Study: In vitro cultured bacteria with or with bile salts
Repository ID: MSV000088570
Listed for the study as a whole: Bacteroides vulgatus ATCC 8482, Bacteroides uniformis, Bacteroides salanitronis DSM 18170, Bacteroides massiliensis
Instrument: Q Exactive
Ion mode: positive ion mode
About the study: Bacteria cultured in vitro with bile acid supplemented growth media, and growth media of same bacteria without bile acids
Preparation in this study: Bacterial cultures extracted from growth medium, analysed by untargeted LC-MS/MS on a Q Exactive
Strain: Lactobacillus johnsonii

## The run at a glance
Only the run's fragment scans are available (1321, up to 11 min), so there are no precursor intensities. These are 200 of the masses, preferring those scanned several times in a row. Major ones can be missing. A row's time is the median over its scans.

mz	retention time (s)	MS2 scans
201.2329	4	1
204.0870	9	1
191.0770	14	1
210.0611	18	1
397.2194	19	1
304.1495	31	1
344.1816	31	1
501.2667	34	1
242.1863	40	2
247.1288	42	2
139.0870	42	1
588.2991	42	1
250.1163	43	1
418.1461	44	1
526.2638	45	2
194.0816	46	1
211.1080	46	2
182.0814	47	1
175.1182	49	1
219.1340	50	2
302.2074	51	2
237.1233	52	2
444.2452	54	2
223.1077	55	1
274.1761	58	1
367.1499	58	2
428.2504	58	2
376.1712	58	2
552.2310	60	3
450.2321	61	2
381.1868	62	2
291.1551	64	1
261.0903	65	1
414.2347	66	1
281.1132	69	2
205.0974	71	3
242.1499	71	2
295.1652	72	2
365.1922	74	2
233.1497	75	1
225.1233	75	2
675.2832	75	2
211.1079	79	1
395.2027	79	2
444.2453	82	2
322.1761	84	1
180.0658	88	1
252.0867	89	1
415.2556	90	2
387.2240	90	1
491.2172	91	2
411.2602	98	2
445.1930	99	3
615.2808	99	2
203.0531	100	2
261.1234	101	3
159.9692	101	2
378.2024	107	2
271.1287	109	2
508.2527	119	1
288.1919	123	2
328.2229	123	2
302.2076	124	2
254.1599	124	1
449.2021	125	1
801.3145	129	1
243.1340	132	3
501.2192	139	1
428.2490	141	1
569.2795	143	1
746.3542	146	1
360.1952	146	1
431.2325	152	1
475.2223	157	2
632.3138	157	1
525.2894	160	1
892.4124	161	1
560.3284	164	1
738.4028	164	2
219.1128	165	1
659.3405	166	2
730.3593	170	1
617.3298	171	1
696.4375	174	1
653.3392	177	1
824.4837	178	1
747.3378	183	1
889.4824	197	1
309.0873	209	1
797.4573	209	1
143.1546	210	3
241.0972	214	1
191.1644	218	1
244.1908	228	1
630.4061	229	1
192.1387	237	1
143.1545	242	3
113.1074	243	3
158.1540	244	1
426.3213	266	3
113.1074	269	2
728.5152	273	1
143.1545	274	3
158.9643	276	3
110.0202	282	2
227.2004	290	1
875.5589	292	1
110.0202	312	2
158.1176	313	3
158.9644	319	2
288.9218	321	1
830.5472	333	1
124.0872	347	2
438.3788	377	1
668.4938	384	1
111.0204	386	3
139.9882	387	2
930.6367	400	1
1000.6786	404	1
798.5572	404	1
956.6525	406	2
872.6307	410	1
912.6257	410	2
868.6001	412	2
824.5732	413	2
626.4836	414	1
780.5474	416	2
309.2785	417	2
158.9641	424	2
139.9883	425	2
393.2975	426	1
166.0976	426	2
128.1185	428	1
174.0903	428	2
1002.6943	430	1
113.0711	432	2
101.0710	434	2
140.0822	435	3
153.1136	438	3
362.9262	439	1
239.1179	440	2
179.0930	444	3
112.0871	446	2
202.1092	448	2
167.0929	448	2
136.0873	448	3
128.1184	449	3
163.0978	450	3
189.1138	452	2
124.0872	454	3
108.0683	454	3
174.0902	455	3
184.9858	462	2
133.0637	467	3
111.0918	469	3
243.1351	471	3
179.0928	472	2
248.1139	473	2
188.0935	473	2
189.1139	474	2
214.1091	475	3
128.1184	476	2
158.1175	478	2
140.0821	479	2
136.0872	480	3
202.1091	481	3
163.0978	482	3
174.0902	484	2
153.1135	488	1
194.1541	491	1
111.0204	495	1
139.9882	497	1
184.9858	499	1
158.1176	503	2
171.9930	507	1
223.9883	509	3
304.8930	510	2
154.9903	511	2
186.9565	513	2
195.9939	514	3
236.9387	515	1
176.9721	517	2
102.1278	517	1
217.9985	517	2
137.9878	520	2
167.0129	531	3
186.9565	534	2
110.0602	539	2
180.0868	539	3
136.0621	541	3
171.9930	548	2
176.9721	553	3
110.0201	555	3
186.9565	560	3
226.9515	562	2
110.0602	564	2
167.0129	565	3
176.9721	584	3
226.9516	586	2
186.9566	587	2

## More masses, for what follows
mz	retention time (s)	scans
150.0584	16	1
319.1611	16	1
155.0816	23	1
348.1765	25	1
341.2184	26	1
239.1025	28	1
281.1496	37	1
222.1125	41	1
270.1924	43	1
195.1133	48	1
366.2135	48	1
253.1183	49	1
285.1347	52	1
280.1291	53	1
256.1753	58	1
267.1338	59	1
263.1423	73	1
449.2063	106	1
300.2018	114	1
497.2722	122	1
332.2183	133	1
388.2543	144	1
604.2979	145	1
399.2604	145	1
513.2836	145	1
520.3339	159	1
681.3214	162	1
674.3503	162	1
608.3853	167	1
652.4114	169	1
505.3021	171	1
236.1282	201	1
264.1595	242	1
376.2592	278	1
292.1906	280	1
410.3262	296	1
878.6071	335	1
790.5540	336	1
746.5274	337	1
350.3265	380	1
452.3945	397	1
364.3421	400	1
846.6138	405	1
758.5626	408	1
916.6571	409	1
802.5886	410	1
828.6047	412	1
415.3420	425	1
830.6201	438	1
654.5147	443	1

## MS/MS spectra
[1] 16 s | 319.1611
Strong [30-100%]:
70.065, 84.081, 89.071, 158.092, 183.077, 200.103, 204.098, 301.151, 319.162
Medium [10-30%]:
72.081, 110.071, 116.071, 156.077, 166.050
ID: Tentatively Ala-Gln-Thr, CC(N)C(=O)NC(CCC(N)=O)C(=O)NC(C(=O)O)C(C)O or a related isomer (C12H22N4O6, [M+H]+). (p = 0.51).
Fragment ions:
  319.162 precursor
  301.151 C12H21N4O5+ (loss of H2O)
  204.098 C7H14N3O4+ (loss of C5H9NO2)
  200.103 C8H14N3O3+ (loss of C4H9NO3)
  183.077 C8H11N2O3+ (loss of C4H12N2O3)
  166.050 C8H8NO3+
  158.092 C6H12N3O2+ (loss of C6H11NO4)
  156.077 C6H10N3O2+ (loss of C6H13NO4)
  116.071 C5H10NO2+
  110.071 C5H8N3+
  89.071 C3H9N2O+
  84.081 C5H10N+
  72.081 C4H10N+
  70.065 C4H8N+
Ranked candidates for C12H22N4O6 [M+H]+:
  Ala-Gln-Thr, CC(N)C(=O)NC(CCC(N)=O)C(=O)NC(C(=O)O)C(C)O, p=0.35
  not listed, p=0.65

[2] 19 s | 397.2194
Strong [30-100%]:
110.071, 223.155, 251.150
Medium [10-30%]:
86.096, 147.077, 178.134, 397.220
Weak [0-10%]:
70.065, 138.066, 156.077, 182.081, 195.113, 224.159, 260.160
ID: Tentatively CC(C)CC(NC(=O)C(N)Cc1cnc[nH]1)C(=O)NC(CCC(N)=O)C(=O)O or a related isomer (C17H28N6O5, [M+H]+). (p = 0.50).
Fragment ions:
  397.220 precursor
  260.160 C11H22N3O4+ (loss of C6H7N3O)
  251.150 C12H19N4O2+ (loss of C5H10N2O3)
  223.155 C11H19N4O+ (loss of C6H10N2O4)
  195.113 C10H15N2O2+
  182.081 C9H12NO3+
  178.134 C10H16N3+
  156.077 C6H10N3O2+
  147.077 C5H11N2O3+
  138.066 C6H8N3O+
  110.071 C5H8N3+
  86.096 C5H12N+
  70.065 C4H8N+

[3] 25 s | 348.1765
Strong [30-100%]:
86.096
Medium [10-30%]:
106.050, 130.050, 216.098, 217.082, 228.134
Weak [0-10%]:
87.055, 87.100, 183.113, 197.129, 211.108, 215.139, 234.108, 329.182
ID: Tentatively Ile-Glu-Ser, CCC(C)C(N)C(=O)NC(CCC(=O)O)C(=O)NC(CO)C(=O)O or a related isomer (C14H25N3O7, [M+H]+). (p = 0.50).
Fragment ions:
  234.108 C8H16N3O5+ (loss of C6H10O2)
  228.134 C10H18N3O3+ (loss of C4H8O4)
  217.082 C8H13N2O5+ (loss of C6H13NO2)
  216.098 C8H14N3O4+ (loss of C6H12O3)
  215.139 C10H19N2O3+ (loss of C4H7NO4)
  211.108 C10H15N2O3+ (loss of C4H11NO4)
  197.129 C10H17N2O2+ (loss of C4H9NO5)
  183.113 C9H15N2O2+ (loss of C5H11NO5)
  130.050 C5H8NO3+
  106.050 C3H8NO3+
  87.055 C3H7N2O+
  86.096 C5H12N+
Ranked candidates for C14H25N3O7 [M+H]+:
  Ile-Glu-Ser, CCC(C)C(N)C(=O)NC(CCC(=O)O)C(=O)NC(CO)C(=O)O, p=0.24
  Ile-Asp-Thr, CCC(C)C(N)C(=O)NC(CC(=O)O)C(=O)NC(C(=O)O)C(C)O, p=0.04
  Leu-Glu-Ser, CC(C)CC(N)C(=O)NC(CCC(=O)O)C(=O)NC(CO)C(=O)O, p=0.04
  not listed, p=0.68

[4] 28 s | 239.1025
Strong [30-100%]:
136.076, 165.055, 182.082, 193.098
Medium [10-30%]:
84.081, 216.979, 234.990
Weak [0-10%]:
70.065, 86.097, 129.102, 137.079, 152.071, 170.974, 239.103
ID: C11H14N2O4, [M+H]+: Gly-Tyr or an isomer (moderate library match). NCC(=O)NC(Cc1ccc(O)cc1)C(=O)O.
Fragment ions:
  239.103 precursor
  193.098 C10H13N2O2+ (loss of CH2O2)
  182.082 C9H12NO3+ (loss of C2H3NO)
  165.055 C9H9O3+ (loss of C2H6N2O)
  136.076 C8H10NO+ (loss of C3H5NO3)
  86.097 C5H12N+ (loss of C6H3NO4)
  84.081 C5H10N+ (loss of C6H5NO4)
  70.065 C4H8N+ (loss of C7H7NO4)

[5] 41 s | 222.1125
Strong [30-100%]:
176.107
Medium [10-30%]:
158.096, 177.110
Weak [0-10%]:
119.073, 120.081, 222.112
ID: [M+H]+ of C12H15NO3; best candidate, uncertain: 2-(2-oxopropylamino)-3-phenylpropanoic acid, CC(=O)CNC(Cc1ccccc1)C(=O)O. (p = 0.54).
Fragment ions:
  222.112 precursor
  176.107 C11H14NO+ (loss of CH2O2)
  158.096 C11H12N+ (loss of CH2O2 + H2O)
  120.081 C8H10N+ (loss of C4H6O3)
Ranked candidates for C12H15NO3 [M+H]+:
  2-(2-oxopropylamino)-3-phenylpropanoic acid, CC(=O)CNC(Cc1ccccc1)C(=O)O, p=0.54
  not listed, p=0.46

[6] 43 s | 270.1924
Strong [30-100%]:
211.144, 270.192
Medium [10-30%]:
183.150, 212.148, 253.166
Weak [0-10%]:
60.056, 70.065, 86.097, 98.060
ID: Tentatively cyclo(L-Leu-Arg), CC(C)CC1NC(=O)C(CCCNC(=N)N)NC1=O or a related isomer (C12H23N5O2, [M+H]+). (p = 0.51).
Fragment ions:
  270.192 precursor
  253.166 C12H21N4O2+ (loss of NH3)
  211.144 C11H19N2O2+ (loss of CH5N3)
  183.150 C10H19N2O+ (loss of C2H5N3O)
  98.060 C5H8NO+ (loss of C7H16N4O)
  86.097 C5H12N+ (loss of C7H12N4O2)
  70.065 C4H8N+
Ranked candidates for C12H23N5O2 [M+H]+:
  cyclo(L-Leu-Arg), CC(C)CC1NC(=O)C(CCCNC(=N)N)NC1=O, p=0.36
  CCC(C)C1NC(=O)C(CCCNC(=N)N)NC1=O (in silico), p=0.08
  not listed, p=0.56

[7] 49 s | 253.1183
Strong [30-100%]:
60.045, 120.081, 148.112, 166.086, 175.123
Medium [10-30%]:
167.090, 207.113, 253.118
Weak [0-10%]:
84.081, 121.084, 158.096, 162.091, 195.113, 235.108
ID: C12H16N2O4, [M+H]+: Ser-phe or an isomer (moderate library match). OC(=O)C(Cc1ccccc1)NC(=O)C(N)CO.
Fragment ions:
  253.118 precursor
  235.108 C12H15N2O3+ (loss of H2O)
  207.113 C11H15N2O2+ (loss of CH2O2)
  195.113 C10H15N2O2+ (loss of C2H2O2)
  166.086 C9H12NO2+ (loss of C3H5NO2)
  162.091 C10H12NO+ (loss of C2H5NO3)
  120.081 C8H10N+ (loss of C4H7NO4)
  84.081 C5H10N+ (loss of C7H7NO4)
  60.045 C2H6NO+ (loss of C10H11NO3)

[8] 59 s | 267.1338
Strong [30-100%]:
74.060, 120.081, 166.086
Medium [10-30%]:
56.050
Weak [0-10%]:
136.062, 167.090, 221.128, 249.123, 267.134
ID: Level 2: H-Thr-Phe-OH | C13H18N2O4 | [M+H]+ | CC(O)C(N)C(=O)NC(Cc1ccccc1)C(=O)O.
Fragment ions:
  267.134 precursor
  249.123 C13H17N2O3+ (loss of H2O)
  221.128 C12H17N2O2+ (loss of CH2O2)
  166.086 C9H12NO2+ (piece *NC(Cc1ccccc1)C(=O)O)
  120.081 C8H10N+ phenylalanine immonium
  74.060 C3H8NO+ (loss of C10H11NO3)
  56.050 C3H6N+

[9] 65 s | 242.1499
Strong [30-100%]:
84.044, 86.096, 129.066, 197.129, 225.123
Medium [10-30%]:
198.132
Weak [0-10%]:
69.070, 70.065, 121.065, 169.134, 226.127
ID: Tentatively CC(C)CC1NC(=O)C(CCC(N)=O)NC1=O or a related isomer (C11H19N3O3, [M+H]+). (p = 0.63).
Fragment ions:
  225.123 C11H17N2O3+ (loss of NH3)
  197.129 C10H17N2O2+ (loss of CH3NO)
  169.134 C9H17N2O+ (loss of C2H3NO2)
  129.066 C5H9N2O2+ (loss of C6H11NO)
  121.065 C8H9O+ (loss of C3H11N3O2)
  86.096 C5H12N+ (loss of C6H8N2O3)
  84.044 C4H6NO+ (loss of C7H14N2O2)
  70.065 C4H8N+ (loss of C7H12N2O3)
  69.070 C5H9+ (loss of C6H11N3O3)

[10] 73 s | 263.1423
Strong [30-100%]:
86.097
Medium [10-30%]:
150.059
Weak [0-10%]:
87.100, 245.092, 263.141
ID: Likely Leu-met, CSCCC(NC(=O)C(N)CC(C)C)C(=O)O or a close isomer (C11H22N2O3S, [M+H]+). (p = 0.74). Class: Carboxylic acids and derivatives.
Fragment ions:
  263.141 precursor
  150.059 C5H12NO2S+ (loss of C6H11NO)
  86.097 C5H12N+ (loss of C6H11NO3S)
Ranked candidates for C11H22N2O3S [M+H]+:
  Leu-met, CSCCC(NC(=O)C(N)CC(C)C)C(=O)O, p=0.39
  H-Ile-Met-OH, CCC(C)C(N)C(=O)NC(CCSC)C(=O)O, p=0.06
  not listed, p=0.55

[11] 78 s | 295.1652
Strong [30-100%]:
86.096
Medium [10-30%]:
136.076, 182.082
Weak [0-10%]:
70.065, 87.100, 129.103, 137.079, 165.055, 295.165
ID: Tentatively H-Leu-Tyr-OH, CC(C)CC(N)C(=O)NC(Cc1ccc(O)cc1)C(=O)O or a related isomer (C15H22N2O4, [M+H]+). (p = 0.63).
Fragment ions:
  295.165 precursor
  182.082 C9H12NO3+ (loss of C6H11NO)
  165.055 C9H9O3+ (loss of C6H14N2O)
  136.076 C8H10NO+ (loss of C7H13NO3)
  129.103 C6H13N2O+ (loss of C9H10O3)
  86.096 C5H12N+
  70.065 C4H8N+

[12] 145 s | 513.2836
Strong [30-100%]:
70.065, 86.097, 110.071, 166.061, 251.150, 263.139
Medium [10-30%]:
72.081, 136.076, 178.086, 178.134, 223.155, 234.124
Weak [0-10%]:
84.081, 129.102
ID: Tentatively Angiotensin I/II (5-8), CCC(C)C(N)C(=O)NC(Cc1cnc[nH]1)C(=O)N1CCCC1C(=O)NC(Cc1ccccc1)C(=O)O or a related isomer (C26H36N6O5, [M+H]+). (p = 0.50). Class: Polypeptides.
Fragment ions:
  263.139 C14H19N2O3+
  251.150 C12H19N4O2+
  234.124 C12H16N3O2+
  178.134 C10H16N3+
  178.086 C10H12NO2+
  166.061 C7H8N3O2+
  136.076 C8H10NO+
  129.102 C6H13N2O+
  110.071 C5H8N3+
  86.097 C5H12N+
  84.081 C5H10N+
  72.081 C4H10N+
  70.065 C4H8N+

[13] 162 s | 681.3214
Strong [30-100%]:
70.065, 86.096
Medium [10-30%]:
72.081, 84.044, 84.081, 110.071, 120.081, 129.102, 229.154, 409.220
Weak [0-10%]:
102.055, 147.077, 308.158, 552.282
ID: Tentatively CC(NC(=O)C(N)C(C)C)C(=O)N1CCCC1C(=O)NC(Cc1ccccc1)C(=O)N1CCCC1C(=O)NC(CCC(=O)O)C(=O)O or a related isomer (C32H46N6O9, [M+Na]+). Another ion of the same compound would help confirm this. (p = 0.69).
Fragment ions:
  552.282 C29H38N5O6+ (loss of C3H8NNaO3)
  229.154 C11H21N2O3+
  147.077 C5H11N2O3+
  129.102 C6H13N2O+
  120.081 C8H10N+
  110.071 C5H8N3+
  102.055 C4H8NO2+
  86.096 C5H12N+
  84.081 C5H10N+
  84.044 C4H6NO+
  72.081 C4H10N+
  70.065 C4H8N+

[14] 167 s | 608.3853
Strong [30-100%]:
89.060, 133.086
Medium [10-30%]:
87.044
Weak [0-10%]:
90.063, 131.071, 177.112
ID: Tentative: HO-PEG13-OH (C26H54O14, [M+NH4]+), OCCOCCOCCOCCOCCOCCOCCOCCOCCOCCOCCOCCOCCO, or a close isomer.
Fragment ions:
  177.112 C8H17O4+
  133.086 C6H13O3+
  89.060 C4H9O2+
  87.044 C4H7O2+

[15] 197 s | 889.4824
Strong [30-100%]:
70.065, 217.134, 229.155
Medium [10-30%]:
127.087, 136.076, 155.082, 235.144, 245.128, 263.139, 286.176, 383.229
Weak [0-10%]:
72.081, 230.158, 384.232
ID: Tentatively CCC(C)C(NC(=O)C1CCCN1C(=O)CNC(=O)C1CCCN1C(=O)C(Cc1ccccc1)NC(=O)C1CCCN1C(=O)C(Cc1ccc(O)cc1)NC(=O)C(N)C(C)C)C(=O)O or a related isomer (C46H64N8O10, [M+H]+). (p = 0.52).
Fragment ions:
  286.176 C13H24N3O4+
  263.139 C14H19N2O3+
  245.128 C14H17N2O2+
  235.144 C13H19N2O2+
  229.155 C11H21N2O3+
  217.134 C13H17N2O+
  155.082 C7H11N2O2+
  136.076 C8H10NO+
  127.087 C6H11N2O+
  72.081 C4H10N+
  70.065 C4H8N+
Ranked candidates for C46H64N8O10 [M+H]+:
  CCC(C)C(NC(=O)C1CCCN1C(=O)CNC(=O)C1CCCN1C(=O)C(Cc1ccccc1)NC(=O)C1CCCN1C(=O)C(Cc1ccc(O)cc1)NC(=O)C(N)C(C)C)C(=O)O, p=0.23
  CCC(C)C(NC(=O)C1CCCN1C(=O)CNC(=O)C1CCCN1C(=O)C(Cc1ccccc1)NC(=O)C1CCCN1C(=O)C(NC(=O)C(N)Cc1ccc(O)cc1)C(C)C)C(=O)O (in silico), p=0.03
  not listed, p=0.74

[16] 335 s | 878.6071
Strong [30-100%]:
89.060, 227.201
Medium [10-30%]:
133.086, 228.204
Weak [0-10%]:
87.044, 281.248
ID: Likely CCCCCCCCCCCC(=O)OCCOCCOCCOCCOCCOCCOCCOCCOCCOCCOCCOCCOCCOCCOCCO or a close isomer (C42H84O17, [M+NH4]+). (p = 0.74). Class: Fatty Acyls.
Fragment ions:
  281.248 C18H33O2+
  227.201 C14H27O2+
  133.086 C6H13O3+
  89.060 C4H9O2+
  87.044 C4H7O2+

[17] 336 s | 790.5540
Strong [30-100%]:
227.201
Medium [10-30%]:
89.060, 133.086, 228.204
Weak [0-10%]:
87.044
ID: Likely CCCCCCCCCCCC(=O)OCCOCCOCCOCCOCCOCCOCCOCCOCCOCCOCCOCCOCCO or a close isomer (C38H76O15, [M+NH4]+). (p = 0.73).
Fragment ions:
  227.201 C14H27O2+
  133.086 C6H13O3+
  89.060 C4H9O2+
  87.044 C4H7O2+

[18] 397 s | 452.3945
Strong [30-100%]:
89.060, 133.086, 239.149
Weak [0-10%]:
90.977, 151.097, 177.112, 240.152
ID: Likely CCCCCCCCCCCCCCOCCOCCOCCOCCOCCO or a close isomer (C24H50O6, [M+NH4]+). (p = 0.74).
Fragment ions:
  239.149 C10H23O6+
  151.097 C6H15O4+

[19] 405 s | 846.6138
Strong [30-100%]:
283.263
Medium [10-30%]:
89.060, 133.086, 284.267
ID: Likely CCCCCCCCCCCCCCCC(=O)OCCOCCOCCOCCOCCOCCOCCOCCOCCOCCOCCOCCOCCO or a close isomer (C42H84O15, [M+NH4]+). (p = 0.74). Class: Fatty Acyls.
Fragment ions:
  283.263 C18H35O2+
  133.086 C6H13O3+
  89.060 C4H9O2+

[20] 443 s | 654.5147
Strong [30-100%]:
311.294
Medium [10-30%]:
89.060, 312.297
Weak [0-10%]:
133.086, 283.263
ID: Likely CCCCCCCCCCCCCCCCCC(=O)OCCOCCOCCOCCOCCOCCOCCOCCO or a close isomer (C34H68O10, [M+NH4]+). (p = 0.72).
Fragment ions:
  311.294 C20H39O2+
  283.263 C18H35O2+

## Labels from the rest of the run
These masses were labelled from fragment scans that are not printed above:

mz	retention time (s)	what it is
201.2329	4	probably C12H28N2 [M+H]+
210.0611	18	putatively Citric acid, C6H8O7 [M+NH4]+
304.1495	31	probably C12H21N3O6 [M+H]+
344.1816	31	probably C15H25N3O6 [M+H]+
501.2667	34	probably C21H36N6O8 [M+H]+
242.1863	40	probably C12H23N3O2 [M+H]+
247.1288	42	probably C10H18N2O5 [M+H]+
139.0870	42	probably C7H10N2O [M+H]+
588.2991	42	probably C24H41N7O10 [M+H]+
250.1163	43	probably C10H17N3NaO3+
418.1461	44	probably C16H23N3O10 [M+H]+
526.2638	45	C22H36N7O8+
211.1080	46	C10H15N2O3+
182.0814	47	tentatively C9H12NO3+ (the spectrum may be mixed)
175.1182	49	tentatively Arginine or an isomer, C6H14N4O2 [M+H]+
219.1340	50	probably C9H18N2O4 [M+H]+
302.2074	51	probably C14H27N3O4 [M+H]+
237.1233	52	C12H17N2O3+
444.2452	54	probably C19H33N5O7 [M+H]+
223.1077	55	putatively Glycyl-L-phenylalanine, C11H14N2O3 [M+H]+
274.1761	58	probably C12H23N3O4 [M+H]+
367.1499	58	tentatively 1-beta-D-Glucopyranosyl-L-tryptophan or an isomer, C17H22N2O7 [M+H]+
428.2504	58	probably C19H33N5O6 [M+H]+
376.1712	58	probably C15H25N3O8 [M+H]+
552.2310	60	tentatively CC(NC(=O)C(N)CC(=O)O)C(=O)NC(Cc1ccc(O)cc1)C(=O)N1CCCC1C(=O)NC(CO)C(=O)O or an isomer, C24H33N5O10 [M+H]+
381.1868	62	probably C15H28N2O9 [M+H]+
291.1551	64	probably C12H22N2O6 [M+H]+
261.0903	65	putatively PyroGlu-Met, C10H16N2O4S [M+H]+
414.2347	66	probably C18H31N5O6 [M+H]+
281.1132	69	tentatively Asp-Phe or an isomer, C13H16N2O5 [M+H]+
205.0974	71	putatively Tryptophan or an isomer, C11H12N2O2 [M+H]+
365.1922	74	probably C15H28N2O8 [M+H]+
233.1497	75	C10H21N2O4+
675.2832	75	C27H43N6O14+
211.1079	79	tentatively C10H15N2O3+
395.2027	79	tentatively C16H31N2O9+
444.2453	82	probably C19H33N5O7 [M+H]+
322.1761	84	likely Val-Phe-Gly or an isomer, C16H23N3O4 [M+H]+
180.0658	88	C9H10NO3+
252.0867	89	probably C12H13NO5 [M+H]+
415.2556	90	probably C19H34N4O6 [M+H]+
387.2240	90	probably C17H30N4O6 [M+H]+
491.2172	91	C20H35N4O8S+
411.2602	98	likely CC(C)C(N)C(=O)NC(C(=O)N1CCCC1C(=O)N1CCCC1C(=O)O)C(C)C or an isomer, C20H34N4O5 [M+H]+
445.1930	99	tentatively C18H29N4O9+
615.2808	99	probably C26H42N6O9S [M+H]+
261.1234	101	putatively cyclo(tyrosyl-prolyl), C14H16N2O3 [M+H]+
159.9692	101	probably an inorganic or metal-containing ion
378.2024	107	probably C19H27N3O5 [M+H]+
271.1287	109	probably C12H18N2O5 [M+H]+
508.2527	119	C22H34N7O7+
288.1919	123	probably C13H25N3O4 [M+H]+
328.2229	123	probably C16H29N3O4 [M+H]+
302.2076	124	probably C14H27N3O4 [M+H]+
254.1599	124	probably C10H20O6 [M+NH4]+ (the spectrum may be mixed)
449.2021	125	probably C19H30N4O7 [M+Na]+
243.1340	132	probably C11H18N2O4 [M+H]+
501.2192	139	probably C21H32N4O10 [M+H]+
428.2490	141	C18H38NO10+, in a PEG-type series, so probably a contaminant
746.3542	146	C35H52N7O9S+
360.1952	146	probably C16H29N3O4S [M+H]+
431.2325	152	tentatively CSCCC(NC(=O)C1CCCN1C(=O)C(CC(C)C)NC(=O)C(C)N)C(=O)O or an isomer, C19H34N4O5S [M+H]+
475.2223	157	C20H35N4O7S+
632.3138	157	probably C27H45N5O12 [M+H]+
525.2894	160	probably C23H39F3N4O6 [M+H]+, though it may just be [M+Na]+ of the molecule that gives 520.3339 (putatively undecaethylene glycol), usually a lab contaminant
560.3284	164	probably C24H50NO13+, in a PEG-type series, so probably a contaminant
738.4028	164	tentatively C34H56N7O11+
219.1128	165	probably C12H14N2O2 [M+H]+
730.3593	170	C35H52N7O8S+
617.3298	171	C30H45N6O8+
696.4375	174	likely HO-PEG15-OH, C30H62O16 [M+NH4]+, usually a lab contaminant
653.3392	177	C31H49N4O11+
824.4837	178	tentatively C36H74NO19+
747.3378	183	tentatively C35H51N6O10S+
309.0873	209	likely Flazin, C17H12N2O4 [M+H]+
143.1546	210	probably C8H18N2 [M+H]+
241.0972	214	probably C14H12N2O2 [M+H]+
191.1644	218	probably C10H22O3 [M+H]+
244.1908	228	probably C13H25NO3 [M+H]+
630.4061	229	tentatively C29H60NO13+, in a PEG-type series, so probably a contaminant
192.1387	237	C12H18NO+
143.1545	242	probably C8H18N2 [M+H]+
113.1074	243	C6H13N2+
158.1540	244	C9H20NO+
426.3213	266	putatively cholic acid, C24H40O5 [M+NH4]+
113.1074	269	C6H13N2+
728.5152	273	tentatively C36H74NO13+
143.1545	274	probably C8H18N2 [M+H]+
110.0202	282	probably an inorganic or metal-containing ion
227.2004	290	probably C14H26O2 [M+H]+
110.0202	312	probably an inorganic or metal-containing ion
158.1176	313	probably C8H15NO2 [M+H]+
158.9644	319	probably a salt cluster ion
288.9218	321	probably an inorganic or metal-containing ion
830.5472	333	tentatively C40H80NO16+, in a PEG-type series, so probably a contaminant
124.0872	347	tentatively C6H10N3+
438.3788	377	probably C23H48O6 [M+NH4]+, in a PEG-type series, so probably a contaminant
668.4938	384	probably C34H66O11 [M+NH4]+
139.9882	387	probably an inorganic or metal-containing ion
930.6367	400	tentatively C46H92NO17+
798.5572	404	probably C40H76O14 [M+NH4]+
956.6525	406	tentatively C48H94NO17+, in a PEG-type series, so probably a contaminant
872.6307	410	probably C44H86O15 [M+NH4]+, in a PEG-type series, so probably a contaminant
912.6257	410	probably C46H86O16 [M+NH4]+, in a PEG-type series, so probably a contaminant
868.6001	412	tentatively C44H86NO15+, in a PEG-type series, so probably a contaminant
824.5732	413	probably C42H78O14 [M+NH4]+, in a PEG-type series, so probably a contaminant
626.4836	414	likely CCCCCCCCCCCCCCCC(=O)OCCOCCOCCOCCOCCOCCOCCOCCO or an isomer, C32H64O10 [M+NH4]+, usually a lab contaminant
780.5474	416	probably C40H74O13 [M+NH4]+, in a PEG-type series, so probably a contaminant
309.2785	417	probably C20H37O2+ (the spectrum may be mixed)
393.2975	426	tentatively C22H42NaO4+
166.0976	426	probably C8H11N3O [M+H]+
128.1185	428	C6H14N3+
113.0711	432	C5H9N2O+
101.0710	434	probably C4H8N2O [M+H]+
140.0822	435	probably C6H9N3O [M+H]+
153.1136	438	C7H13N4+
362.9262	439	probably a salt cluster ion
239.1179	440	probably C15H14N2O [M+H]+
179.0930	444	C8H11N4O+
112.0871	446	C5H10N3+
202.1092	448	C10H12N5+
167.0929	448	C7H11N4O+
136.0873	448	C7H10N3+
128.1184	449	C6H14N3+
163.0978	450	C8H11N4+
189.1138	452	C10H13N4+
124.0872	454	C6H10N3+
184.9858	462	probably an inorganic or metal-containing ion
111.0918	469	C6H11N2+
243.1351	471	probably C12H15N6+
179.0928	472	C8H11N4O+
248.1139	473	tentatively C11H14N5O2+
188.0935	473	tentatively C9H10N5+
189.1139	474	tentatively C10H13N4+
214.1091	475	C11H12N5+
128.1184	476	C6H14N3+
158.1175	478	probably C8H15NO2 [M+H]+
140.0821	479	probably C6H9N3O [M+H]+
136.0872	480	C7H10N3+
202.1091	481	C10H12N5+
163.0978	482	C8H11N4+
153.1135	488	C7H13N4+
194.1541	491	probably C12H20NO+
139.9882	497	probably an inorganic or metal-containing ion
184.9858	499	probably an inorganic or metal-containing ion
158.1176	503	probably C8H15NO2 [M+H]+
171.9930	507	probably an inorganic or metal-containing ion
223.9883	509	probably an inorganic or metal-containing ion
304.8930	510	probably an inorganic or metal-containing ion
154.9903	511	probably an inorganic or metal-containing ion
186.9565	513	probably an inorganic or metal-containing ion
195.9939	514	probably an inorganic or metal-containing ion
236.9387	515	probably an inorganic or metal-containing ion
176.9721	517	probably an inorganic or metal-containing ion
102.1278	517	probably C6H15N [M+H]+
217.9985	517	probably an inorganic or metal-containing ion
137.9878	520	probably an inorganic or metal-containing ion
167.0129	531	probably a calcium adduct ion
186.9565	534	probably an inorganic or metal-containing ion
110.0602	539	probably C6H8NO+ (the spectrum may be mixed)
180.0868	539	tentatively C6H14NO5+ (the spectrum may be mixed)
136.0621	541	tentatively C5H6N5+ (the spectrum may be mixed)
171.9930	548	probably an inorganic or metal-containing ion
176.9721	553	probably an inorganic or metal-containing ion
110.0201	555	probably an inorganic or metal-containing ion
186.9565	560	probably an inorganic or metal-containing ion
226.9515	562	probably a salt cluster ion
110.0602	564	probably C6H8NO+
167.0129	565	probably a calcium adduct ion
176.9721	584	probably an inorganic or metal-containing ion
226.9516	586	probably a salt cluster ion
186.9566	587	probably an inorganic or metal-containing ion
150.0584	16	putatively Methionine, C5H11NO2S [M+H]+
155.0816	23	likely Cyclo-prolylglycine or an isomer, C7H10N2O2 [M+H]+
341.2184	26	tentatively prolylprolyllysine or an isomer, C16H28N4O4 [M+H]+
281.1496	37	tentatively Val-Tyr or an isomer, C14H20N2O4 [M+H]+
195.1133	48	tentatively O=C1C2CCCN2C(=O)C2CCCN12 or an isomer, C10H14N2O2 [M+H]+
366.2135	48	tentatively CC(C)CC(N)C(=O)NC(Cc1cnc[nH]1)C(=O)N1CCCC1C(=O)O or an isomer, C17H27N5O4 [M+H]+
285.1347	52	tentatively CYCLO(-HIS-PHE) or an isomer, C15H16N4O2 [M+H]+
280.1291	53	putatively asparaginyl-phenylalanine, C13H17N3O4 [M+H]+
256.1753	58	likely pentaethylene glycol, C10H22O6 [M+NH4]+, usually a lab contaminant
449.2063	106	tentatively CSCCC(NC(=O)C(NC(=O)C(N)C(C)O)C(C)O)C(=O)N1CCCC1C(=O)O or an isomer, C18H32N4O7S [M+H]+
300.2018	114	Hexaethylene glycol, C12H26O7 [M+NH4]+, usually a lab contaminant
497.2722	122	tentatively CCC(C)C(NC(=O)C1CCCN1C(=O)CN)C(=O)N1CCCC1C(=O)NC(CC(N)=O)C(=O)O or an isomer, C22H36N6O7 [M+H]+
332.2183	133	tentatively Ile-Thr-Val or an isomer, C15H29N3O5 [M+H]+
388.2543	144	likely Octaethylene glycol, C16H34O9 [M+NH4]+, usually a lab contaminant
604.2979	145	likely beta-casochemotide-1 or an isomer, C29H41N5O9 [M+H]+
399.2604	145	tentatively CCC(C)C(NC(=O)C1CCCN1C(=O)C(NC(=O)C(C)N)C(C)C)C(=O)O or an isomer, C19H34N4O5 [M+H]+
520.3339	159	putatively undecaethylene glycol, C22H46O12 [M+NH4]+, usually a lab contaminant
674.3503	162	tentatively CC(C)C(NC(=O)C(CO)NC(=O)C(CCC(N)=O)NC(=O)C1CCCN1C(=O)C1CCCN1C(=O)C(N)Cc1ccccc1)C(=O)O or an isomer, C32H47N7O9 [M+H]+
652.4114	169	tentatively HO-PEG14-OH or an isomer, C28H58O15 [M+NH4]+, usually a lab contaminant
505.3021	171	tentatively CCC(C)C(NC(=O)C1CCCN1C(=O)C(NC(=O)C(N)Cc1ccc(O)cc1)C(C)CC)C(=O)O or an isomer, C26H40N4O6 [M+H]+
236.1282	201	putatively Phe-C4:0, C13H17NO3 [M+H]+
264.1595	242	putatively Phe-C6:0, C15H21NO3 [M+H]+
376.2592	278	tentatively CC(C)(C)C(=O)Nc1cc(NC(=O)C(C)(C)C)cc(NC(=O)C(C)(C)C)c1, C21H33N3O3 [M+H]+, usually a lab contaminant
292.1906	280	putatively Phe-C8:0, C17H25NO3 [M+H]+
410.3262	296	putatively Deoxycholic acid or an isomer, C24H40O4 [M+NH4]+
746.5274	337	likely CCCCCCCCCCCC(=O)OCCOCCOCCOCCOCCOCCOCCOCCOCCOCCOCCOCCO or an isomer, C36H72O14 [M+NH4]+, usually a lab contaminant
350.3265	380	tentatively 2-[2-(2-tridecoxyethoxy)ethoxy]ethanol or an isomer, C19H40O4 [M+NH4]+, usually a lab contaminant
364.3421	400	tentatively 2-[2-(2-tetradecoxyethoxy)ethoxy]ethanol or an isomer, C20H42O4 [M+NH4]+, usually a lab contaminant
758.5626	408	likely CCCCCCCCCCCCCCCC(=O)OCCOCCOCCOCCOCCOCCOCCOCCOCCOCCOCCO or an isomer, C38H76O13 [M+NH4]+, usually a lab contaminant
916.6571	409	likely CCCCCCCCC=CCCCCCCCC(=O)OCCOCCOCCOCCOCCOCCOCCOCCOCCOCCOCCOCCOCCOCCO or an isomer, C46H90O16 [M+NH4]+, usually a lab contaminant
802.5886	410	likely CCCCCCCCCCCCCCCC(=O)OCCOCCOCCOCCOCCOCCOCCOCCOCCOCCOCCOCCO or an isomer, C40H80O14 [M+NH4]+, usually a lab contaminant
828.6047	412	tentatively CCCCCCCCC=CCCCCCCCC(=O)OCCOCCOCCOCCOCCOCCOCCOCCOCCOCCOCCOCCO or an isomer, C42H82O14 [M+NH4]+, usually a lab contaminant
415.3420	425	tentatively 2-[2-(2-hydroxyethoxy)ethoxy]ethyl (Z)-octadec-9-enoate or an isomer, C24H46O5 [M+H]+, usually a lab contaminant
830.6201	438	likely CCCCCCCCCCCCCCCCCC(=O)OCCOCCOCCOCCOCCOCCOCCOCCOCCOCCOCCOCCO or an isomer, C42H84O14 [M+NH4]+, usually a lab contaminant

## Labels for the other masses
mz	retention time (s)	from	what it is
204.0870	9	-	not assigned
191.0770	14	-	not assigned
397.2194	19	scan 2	tentatively CC(C)CC(NC(=O)C(N)Cc1cnc[nH]1)C(=O)NC(CCC(N)=O)C(=O)O or an isomer, C17H28N6O5 [M+H]+
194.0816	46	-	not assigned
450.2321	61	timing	probably [M+Na]+ of the molecule that gives 428.2504 (C19H33N5O6)
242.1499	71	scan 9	tentatively CC(C)CC1NC(=O)C(CCC(N)=O)NC1=O or an isomer, C11H19N3O3 [M+H]+
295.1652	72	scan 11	tentatively H-Leu-Tyr-OH or an isomer, C15H22N2O4 [M+H]+
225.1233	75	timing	probably [M+H-NH3]+ of the molecule that gives 242.1499 (tentatively CC(C)CC1NC(=O)C(CCC(N)=O)NC1=O or an isomer)
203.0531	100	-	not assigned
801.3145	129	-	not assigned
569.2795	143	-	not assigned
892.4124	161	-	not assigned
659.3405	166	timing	probably [M+H]+ of the molecule that gives 681.3214 (C32H46N6O9)
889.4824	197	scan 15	tentatively CCC(C)C(NC(=O)C1CCCN1C(=O)CNC(=O)C1CCCN1C(=O)C(Cc1ccccc1)NC(=O)C1CCCN1C(=O)C(Cc1ccc(O)cc1)NC(=O)C(N)C(C)C)C(=O)O or an isomer, C46H64N8O10 [M+H]+
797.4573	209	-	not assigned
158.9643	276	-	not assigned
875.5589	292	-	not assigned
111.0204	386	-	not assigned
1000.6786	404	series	likely an ethoxylated polymer, one of a series 44.026 Da apart in neutral mass
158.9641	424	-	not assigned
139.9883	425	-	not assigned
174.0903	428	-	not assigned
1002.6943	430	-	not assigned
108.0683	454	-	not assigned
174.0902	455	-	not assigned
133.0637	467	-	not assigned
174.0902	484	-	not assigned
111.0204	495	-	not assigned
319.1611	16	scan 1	tentatively Ala-Gln-Thr or an isomer, C12H22N4O6 [M+H]+
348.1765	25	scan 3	tentatively Ile-Glu-Ser or an isomer, C14H25N3O7 [M+H]+
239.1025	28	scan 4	tentatively Gly-Tyr or an isomer, C11H14N2O4 [M+H]+
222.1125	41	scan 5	tentatively 2-(2-oxopropylamino)-3-phenylpropanoic acid, C12H15NO3 [M+H]+
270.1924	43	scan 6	tentatively cyclo(L-Leu-Arg) or an isomer, C12H23N5O2 [M+H]+
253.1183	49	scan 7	tentatively Ser-phe or an isomer, C12H16N2O4 [M+H]+
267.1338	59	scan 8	putatively H-Thr-Phe-OH, C13H18N2O4 [M+H]+
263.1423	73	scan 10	likely Leu-met or an isomer, C11H22N2O3S [M+H]+
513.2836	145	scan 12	tentatively Angiotensin I/II (5-8) or an isomer, C26H36N6O5 [M+H]+
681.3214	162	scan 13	tentatively CC(NC(=O)C(N)C(C)C)C(=O)N1CCCC1C(=O)NC(Cc1ccccc1)C(=O)N1CCCC1C(=O)NC(CCC(=O)O)C(=O)O or an isomer, C32H46N6O9 [M+Na]+
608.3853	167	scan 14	tentatively HO-PEG13-OH or an isomer, C26H54O14 [M+NH4]+, usually a lab contaminant
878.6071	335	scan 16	likely CCCCCCCCCCCC(=O)OCCOCCOCCOCCOCCOCCOCCOCCOCCOCCOCCOCCOCCOCCOCCO or an isomer, C42H84O17 [M+NH4]+, usually a lab contaminant
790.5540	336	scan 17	likely CCCCCCCCCCCC(=O)OCCOCCOCCOCCOCCOCCOCCOCCOCCOCCOCCOCCOCCO or an isomer, C38H76O15 [M+NH4]+, usually a lab contaminant
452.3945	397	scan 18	likely CCCCCCCCCCCCCCOCCOCCOCCOCCOCCO or an isomer, C24H50O6 [M+NH4]+, usually a lab contaminant
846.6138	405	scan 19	likely CCCCCCCCCCCCCCCC(=O)OCCOCCOCCOCCOCCOCCOCCOCCOCCOCCOCCOCCOCCO or an isomer, C42H84O15 [M+NH4]+, usually a lab contaminant
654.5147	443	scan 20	likely CCCCCCCCCCCCCCCCCC(=O)OCCOCCOCCOCCOCCOCCOCCOCCO or an isomer, C34H68O10 [M+NH4]+, usually a lab contaminant

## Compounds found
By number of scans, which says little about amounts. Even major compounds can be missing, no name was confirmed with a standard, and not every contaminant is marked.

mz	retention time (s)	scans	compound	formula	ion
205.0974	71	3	putatively Tryptophan or an isomer	C11H12N2O2	[M+H]+
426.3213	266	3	putatively cholic acid	C24H40O5	[M+NH4]+
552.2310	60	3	tentatively CC(NC(=O)C(N)CC(=O)O)C(=O)NC(Cc1ccc(O)cc1)C(=O)N1CCCC1C(=O)NC(CO)C(=O)O or an isomer	C24H33N5O10	[M+H]+
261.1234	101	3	putatively cyclo(tyrosyl-prolyl)	C14H16N2O3	[M+H]+
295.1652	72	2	tentatively H-Leu-Tyr-OH or an isomer	C15H22N2O4	[M+H]+
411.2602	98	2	likely CC(C)C(N)C(=O)NC(C(=O)N1CCCC1C(=O)N1CCCC1C(=O)O)C(C)C or an isomer	C20H34N4O5	[M+H]+
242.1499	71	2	tentatively CC(C)CC1NC(=O)C(CCC(N)=O)NC1=O or an isomer	C11H19N3O3	[M+H]+
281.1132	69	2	tentatively Asp-Phe or an isomer	C13H16N2O5	[M+H]+
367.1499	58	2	tentatively 1-beta-D-Glucopyranosyl-L-tryptophan or an isomer	C17H22N2O7	[M+H]+
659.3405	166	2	tentatively CC(NC(=O)C(N)C(C)C)C(=O)N1CCCC1C(=O)NC(Cc1ccccc1)C(=O)N1CCCC1C(=O)NC(CCC(=O)O)C(=O)O or an isomer	C32H46N6O9	probably [M+H]+
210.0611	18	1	putatively Citric acid	C6H8O7	[M+NH4]+
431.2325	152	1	tentatively CSCCC(NC(=O)C1CCCN1C(=O)C(CC(C)C)NC(=O)C(C)N)C(=O)O or an isomer	C19H34N4O5S	[M+H]+
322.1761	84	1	likely Val-Phe-Gly or an isomer	C16H23N3O4	[M+H]+
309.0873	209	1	likely Flazin	C17H12N2O4	[M+H]+
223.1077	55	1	putatively Glycyl-L-phenylalanine	C11H14N2O3	[M+H]+
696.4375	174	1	likely HO-PEG15-OH, usually a lab contaminant	C30H62O16	[M+NH4]+
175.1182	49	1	tentatively Arginine or an isomer	C6H14N4O2	[M+H]+
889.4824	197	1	tentatively CCC(C)C(NC(=O)C1CCCN1C(=O)CNC(=O)C1CCCN1C(=O)C(Cc1ccccc1)NC(=O)C1CCCN1C(=O)C(Cc1ccc(O)cc1)NC(=O)C(N)C(C)C)C(=O)O or an isomer	C46H64N8O10	[M+H]+
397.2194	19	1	tentatively CC(C)CC(NC(=O)C(N)Cc1cnc[nH]1)C(=O)NC(CCC(N)=O)C(=O)O or an isomer	C17H28N6O5	[M+H]+
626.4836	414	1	likely CCCCCCCCCCCCCCCC(=O)OCCOCCOCCOCCOCCOCCOCCOCCO or an isomer, usually a lab contaminant	C32H64O10	[M+NH4]+
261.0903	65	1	putatively PyroGlu-Met	C10H16N2O4S	[M+H]+
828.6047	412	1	tentatively CCCCCCCCC=CCCCCCCCC(=O)OCCOCCOCCOCCOCCOCCOCCOCCOCCOCCOCCOCCO or an isomer, usually a lab contaminant	C42H82O14	[M+NH4]+
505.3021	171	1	tentatively CCC(C)C(NC(=O)C1CCCN1C(=O)C(NC(=O)C(N)Cc1ccc(O)cc1)C(C)CC)C(=O)O or an isomer	C26H40N4O6	[M+H]+
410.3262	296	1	putatively Deoxycholic acid or an isomer	C24H40O4	[M+NH4]+
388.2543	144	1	likely Octaethylene glycol, usually a lab contaminant	C16H34O9	[M+NH4]+
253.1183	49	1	tentatively Ser-phe or an isomer	C12H16N2O4	[M+H]+
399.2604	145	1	tentatively CCC(C)C(NC(=O)C1CCCN1C(=O)C(NC(=O)C(C)N)C(C)C)C(=O)O or an isomer	C19H34N4O5	[M+H]+
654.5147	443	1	likely CCCCCCCCCCCCCCCCCC(=O)OCCOCCOCCOCCOCCOCCOCCOCCO or an isomer, usually a lab contaminant	C34H68O10	[M+NH4]+
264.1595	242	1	putatively Phe-C6:0	C15H21NO3	[M+H]+
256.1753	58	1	likely pentaethylene glycol, usually a lab contaminant	C10H22O6	[M+NH4]+
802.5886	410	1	likely CCCCCCCCCCCCCCCC(=O)OCCOCCOCCOCCOCCOCCOCCOCCOCCOCCOCCOCCO or an isomer, usually a lab contaminant	C40H80O14	[M+NH4]+
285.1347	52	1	tentatively CYCLO(-HIS-PHE) or an isomer	C15H16N4O2	[M+H]+
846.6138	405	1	likely CCCCCCCCCCCCCCCC(=O)OCCOCCOCCOCCOCCOCCOCCOCCOCCOCCOCCOCCOCCO or an isomer, usually a lab contaminant	C42H84O15	[M+NH4]+
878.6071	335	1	likely CCCCCCCCCCCC(=O)OCCOCCOCCOCCOCCOCCOCCOCCOCCOCCOCCOCCOCCOCCOCCO or an isomer, usually a lab contaminant	C42H84O17	[M+NH4]+
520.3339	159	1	putatively undecaethylene glycol, usually a lab contaminant	C22H46O12	[M+NH4]+
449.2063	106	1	tentatively CSCCC(NC(=O)C(NC(=O)C(N)C(C)O)C(C)O)C(=O)N1CCCC1C(=O)O or an isomer	C18H32N4O7S	[M+H]+
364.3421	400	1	tentatively 2-[2-(2-tetradecoxyethoxy)ethoxy]ethanol or an isomer, usually a lab contaminant	C20H42O4	[M+NH4]+
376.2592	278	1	tentatively CC(C)(C)C(=O)Nc1cc(NC(=O)C(C)(C)C)cc(NC(=O)C(C)(C)C)c1, usually a lab contaminant	C21H33N3O3	[M+H]+
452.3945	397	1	likely CCCCCCCCCCCCCCOCCOCCOCCOCCOCCO or an isomer, usually a lab contaminant	C24H50O6	[M+NH4]+
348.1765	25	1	tentatively Ile-Glu-Ser or an isomer	C14H25N3O7	[M+H]+
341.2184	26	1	tentatively prolylprolyllysine or an isomer	C16H28N4O4	[M+H]+
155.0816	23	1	likely Cyclo-prolylglycine or an isomer	C7H10N2O2	[M+H]+
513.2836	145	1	tentatively Angiotensin I/II (5-8) or an isomer	C26H36N6O5	[M+H]+
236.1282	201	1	putatively Phe-C4:0	C13H17NO3	[M+H]+
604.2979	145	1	likely beta-casochemotide-1 or an isomer	C29H41N5O9	[M+H]+
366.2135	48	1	tentatively CC(C)CC(N)C(=O)NC(Cc1cnc[nH]1)C(=O)N1CCCC1C(=O)O or an isomer	C17H27N5O4	[M+H]+
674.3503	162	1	tentatively CC(C)C(NC(=O)C(CO)NC(=O)C(CCC(N)=O)NC(=O)C1CCCN1C(=O)C1CCCN1C(=O)C(N)Cc1ccccc1)C(=O)O or an isomer	C32H47N7O9	[M+H]+
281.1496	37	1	tentatively Val-Tyr or an isomer	C14H20N2O4	[M+H]+
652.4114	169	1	tentatively HO-PEG14-OH or an isomer, usually a lab contaminant	C28H58O15	[M+NH4]+
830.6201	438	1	likely CCCCCCCCCCCCCCCCCC(=O)OCCOCCOCCOCCOCCOCCOCCOCCOCCOCCOCCOCCO or an isomer, usually a lab contaminant	C42H84O14	[M+NH4]+
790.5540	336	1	likely CCCCCCCCCCCC(=O)OCCOCCOCCOCCOCCOCCOCCOCCOCCOCCOCCOCCOCCO or an isomer, usually a lab contaminant	C38H76O15	[M+NH4]+
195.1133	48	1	tentatively O=C1C2CCCN2C(=O)C2CCCN12 or an isomer	C10H14N2O2	[M+H]+
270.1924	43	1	tentatively cyclo(L-Leu-Arg) or an isomer	C12H23N5O2	[M+H]+
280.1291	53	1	putatively asparaginyl-phenylalanine	C13H17N3O4	[M+H]+
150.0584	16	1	putatively Methionine	C5H11NO2S	[M+H]+
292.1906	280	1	putatively Phe-C8:0	C17H25NO3	[M+H]+
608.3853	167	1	tentatively HO-PEG13-OH or an isomer, usually a lab contaminant	C26H54O14	[M+NH4]+
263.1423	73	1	likely Leu-met or an isomer	C11H22N2O3S	[M+H]+
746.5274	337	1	likely CCCCCCCCCCCC(=O)OCCOCCOCCOCCOCCOCCOCCOCCOCCOCCOCCOCCO or an isomer, usually a lab contaminant	C36H72O14	[M+NH4]+
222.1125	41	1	tentatively 2-(2-oxopropylamino)-3-phenylpropanoic acid	C12H15NO3	[M+H]+
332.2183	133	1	tentatively Ile-Thr-Val or an isomer	C15H29N3O5	[M+H]+
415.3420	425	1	tentatively 2-[2-(2-hydroxyethoxy)ethoxy]ethyl (Z)-octadec-9-enoate or an isomer, usually a lab contaminant	C24H46O5	[M+H]+
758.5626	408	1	likely CCCCCCCCCCCCCCCC(=O)OCCOCCOCCOCCOCCOCCOCCOCCOCCOCCOCCO or an isomer, usually a lab contaminant	C38H76O13	[M+NH4]+
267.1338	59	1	putatively H-Thr-Phe-OH	C13H18N2O4	[M+H]+
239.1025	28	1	tentatively Gly-Tyr or an isomer	C11H14N2O4	[M+H]+
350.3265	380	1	tentatively 2-[2-(2-tridecoxyethoxy)ethoxy]ethanol or an isomer, usually a lab contaminant	C19H40O4	[M+NH4]+
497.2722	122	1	tentatively CCC(C)C(NC(=O)C1CCCN1C(=O)CN)C(=O)N1CCCC1C(=O)NC(CC(N)=O)C(=O)O or an isomer	C22H36N6O7	[M+H]+
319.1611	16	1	tentatively Ala-Gln-Thr or an isomer	C12H22N4O6	[M+H]+
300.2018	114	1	Hexaethylene glycol, usually a lab contaminant	C12H26O7	[M+NH4]+
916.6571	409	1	likely CCCCCCCCC=CCCCCCCCC(=O)OCCOCCOCCOCCOCCOCCOCCOCCOCCOCCOCCOCCOCCOCCO or an isomer, usually a lab contaminant	C46H90O16	[M+NH4]+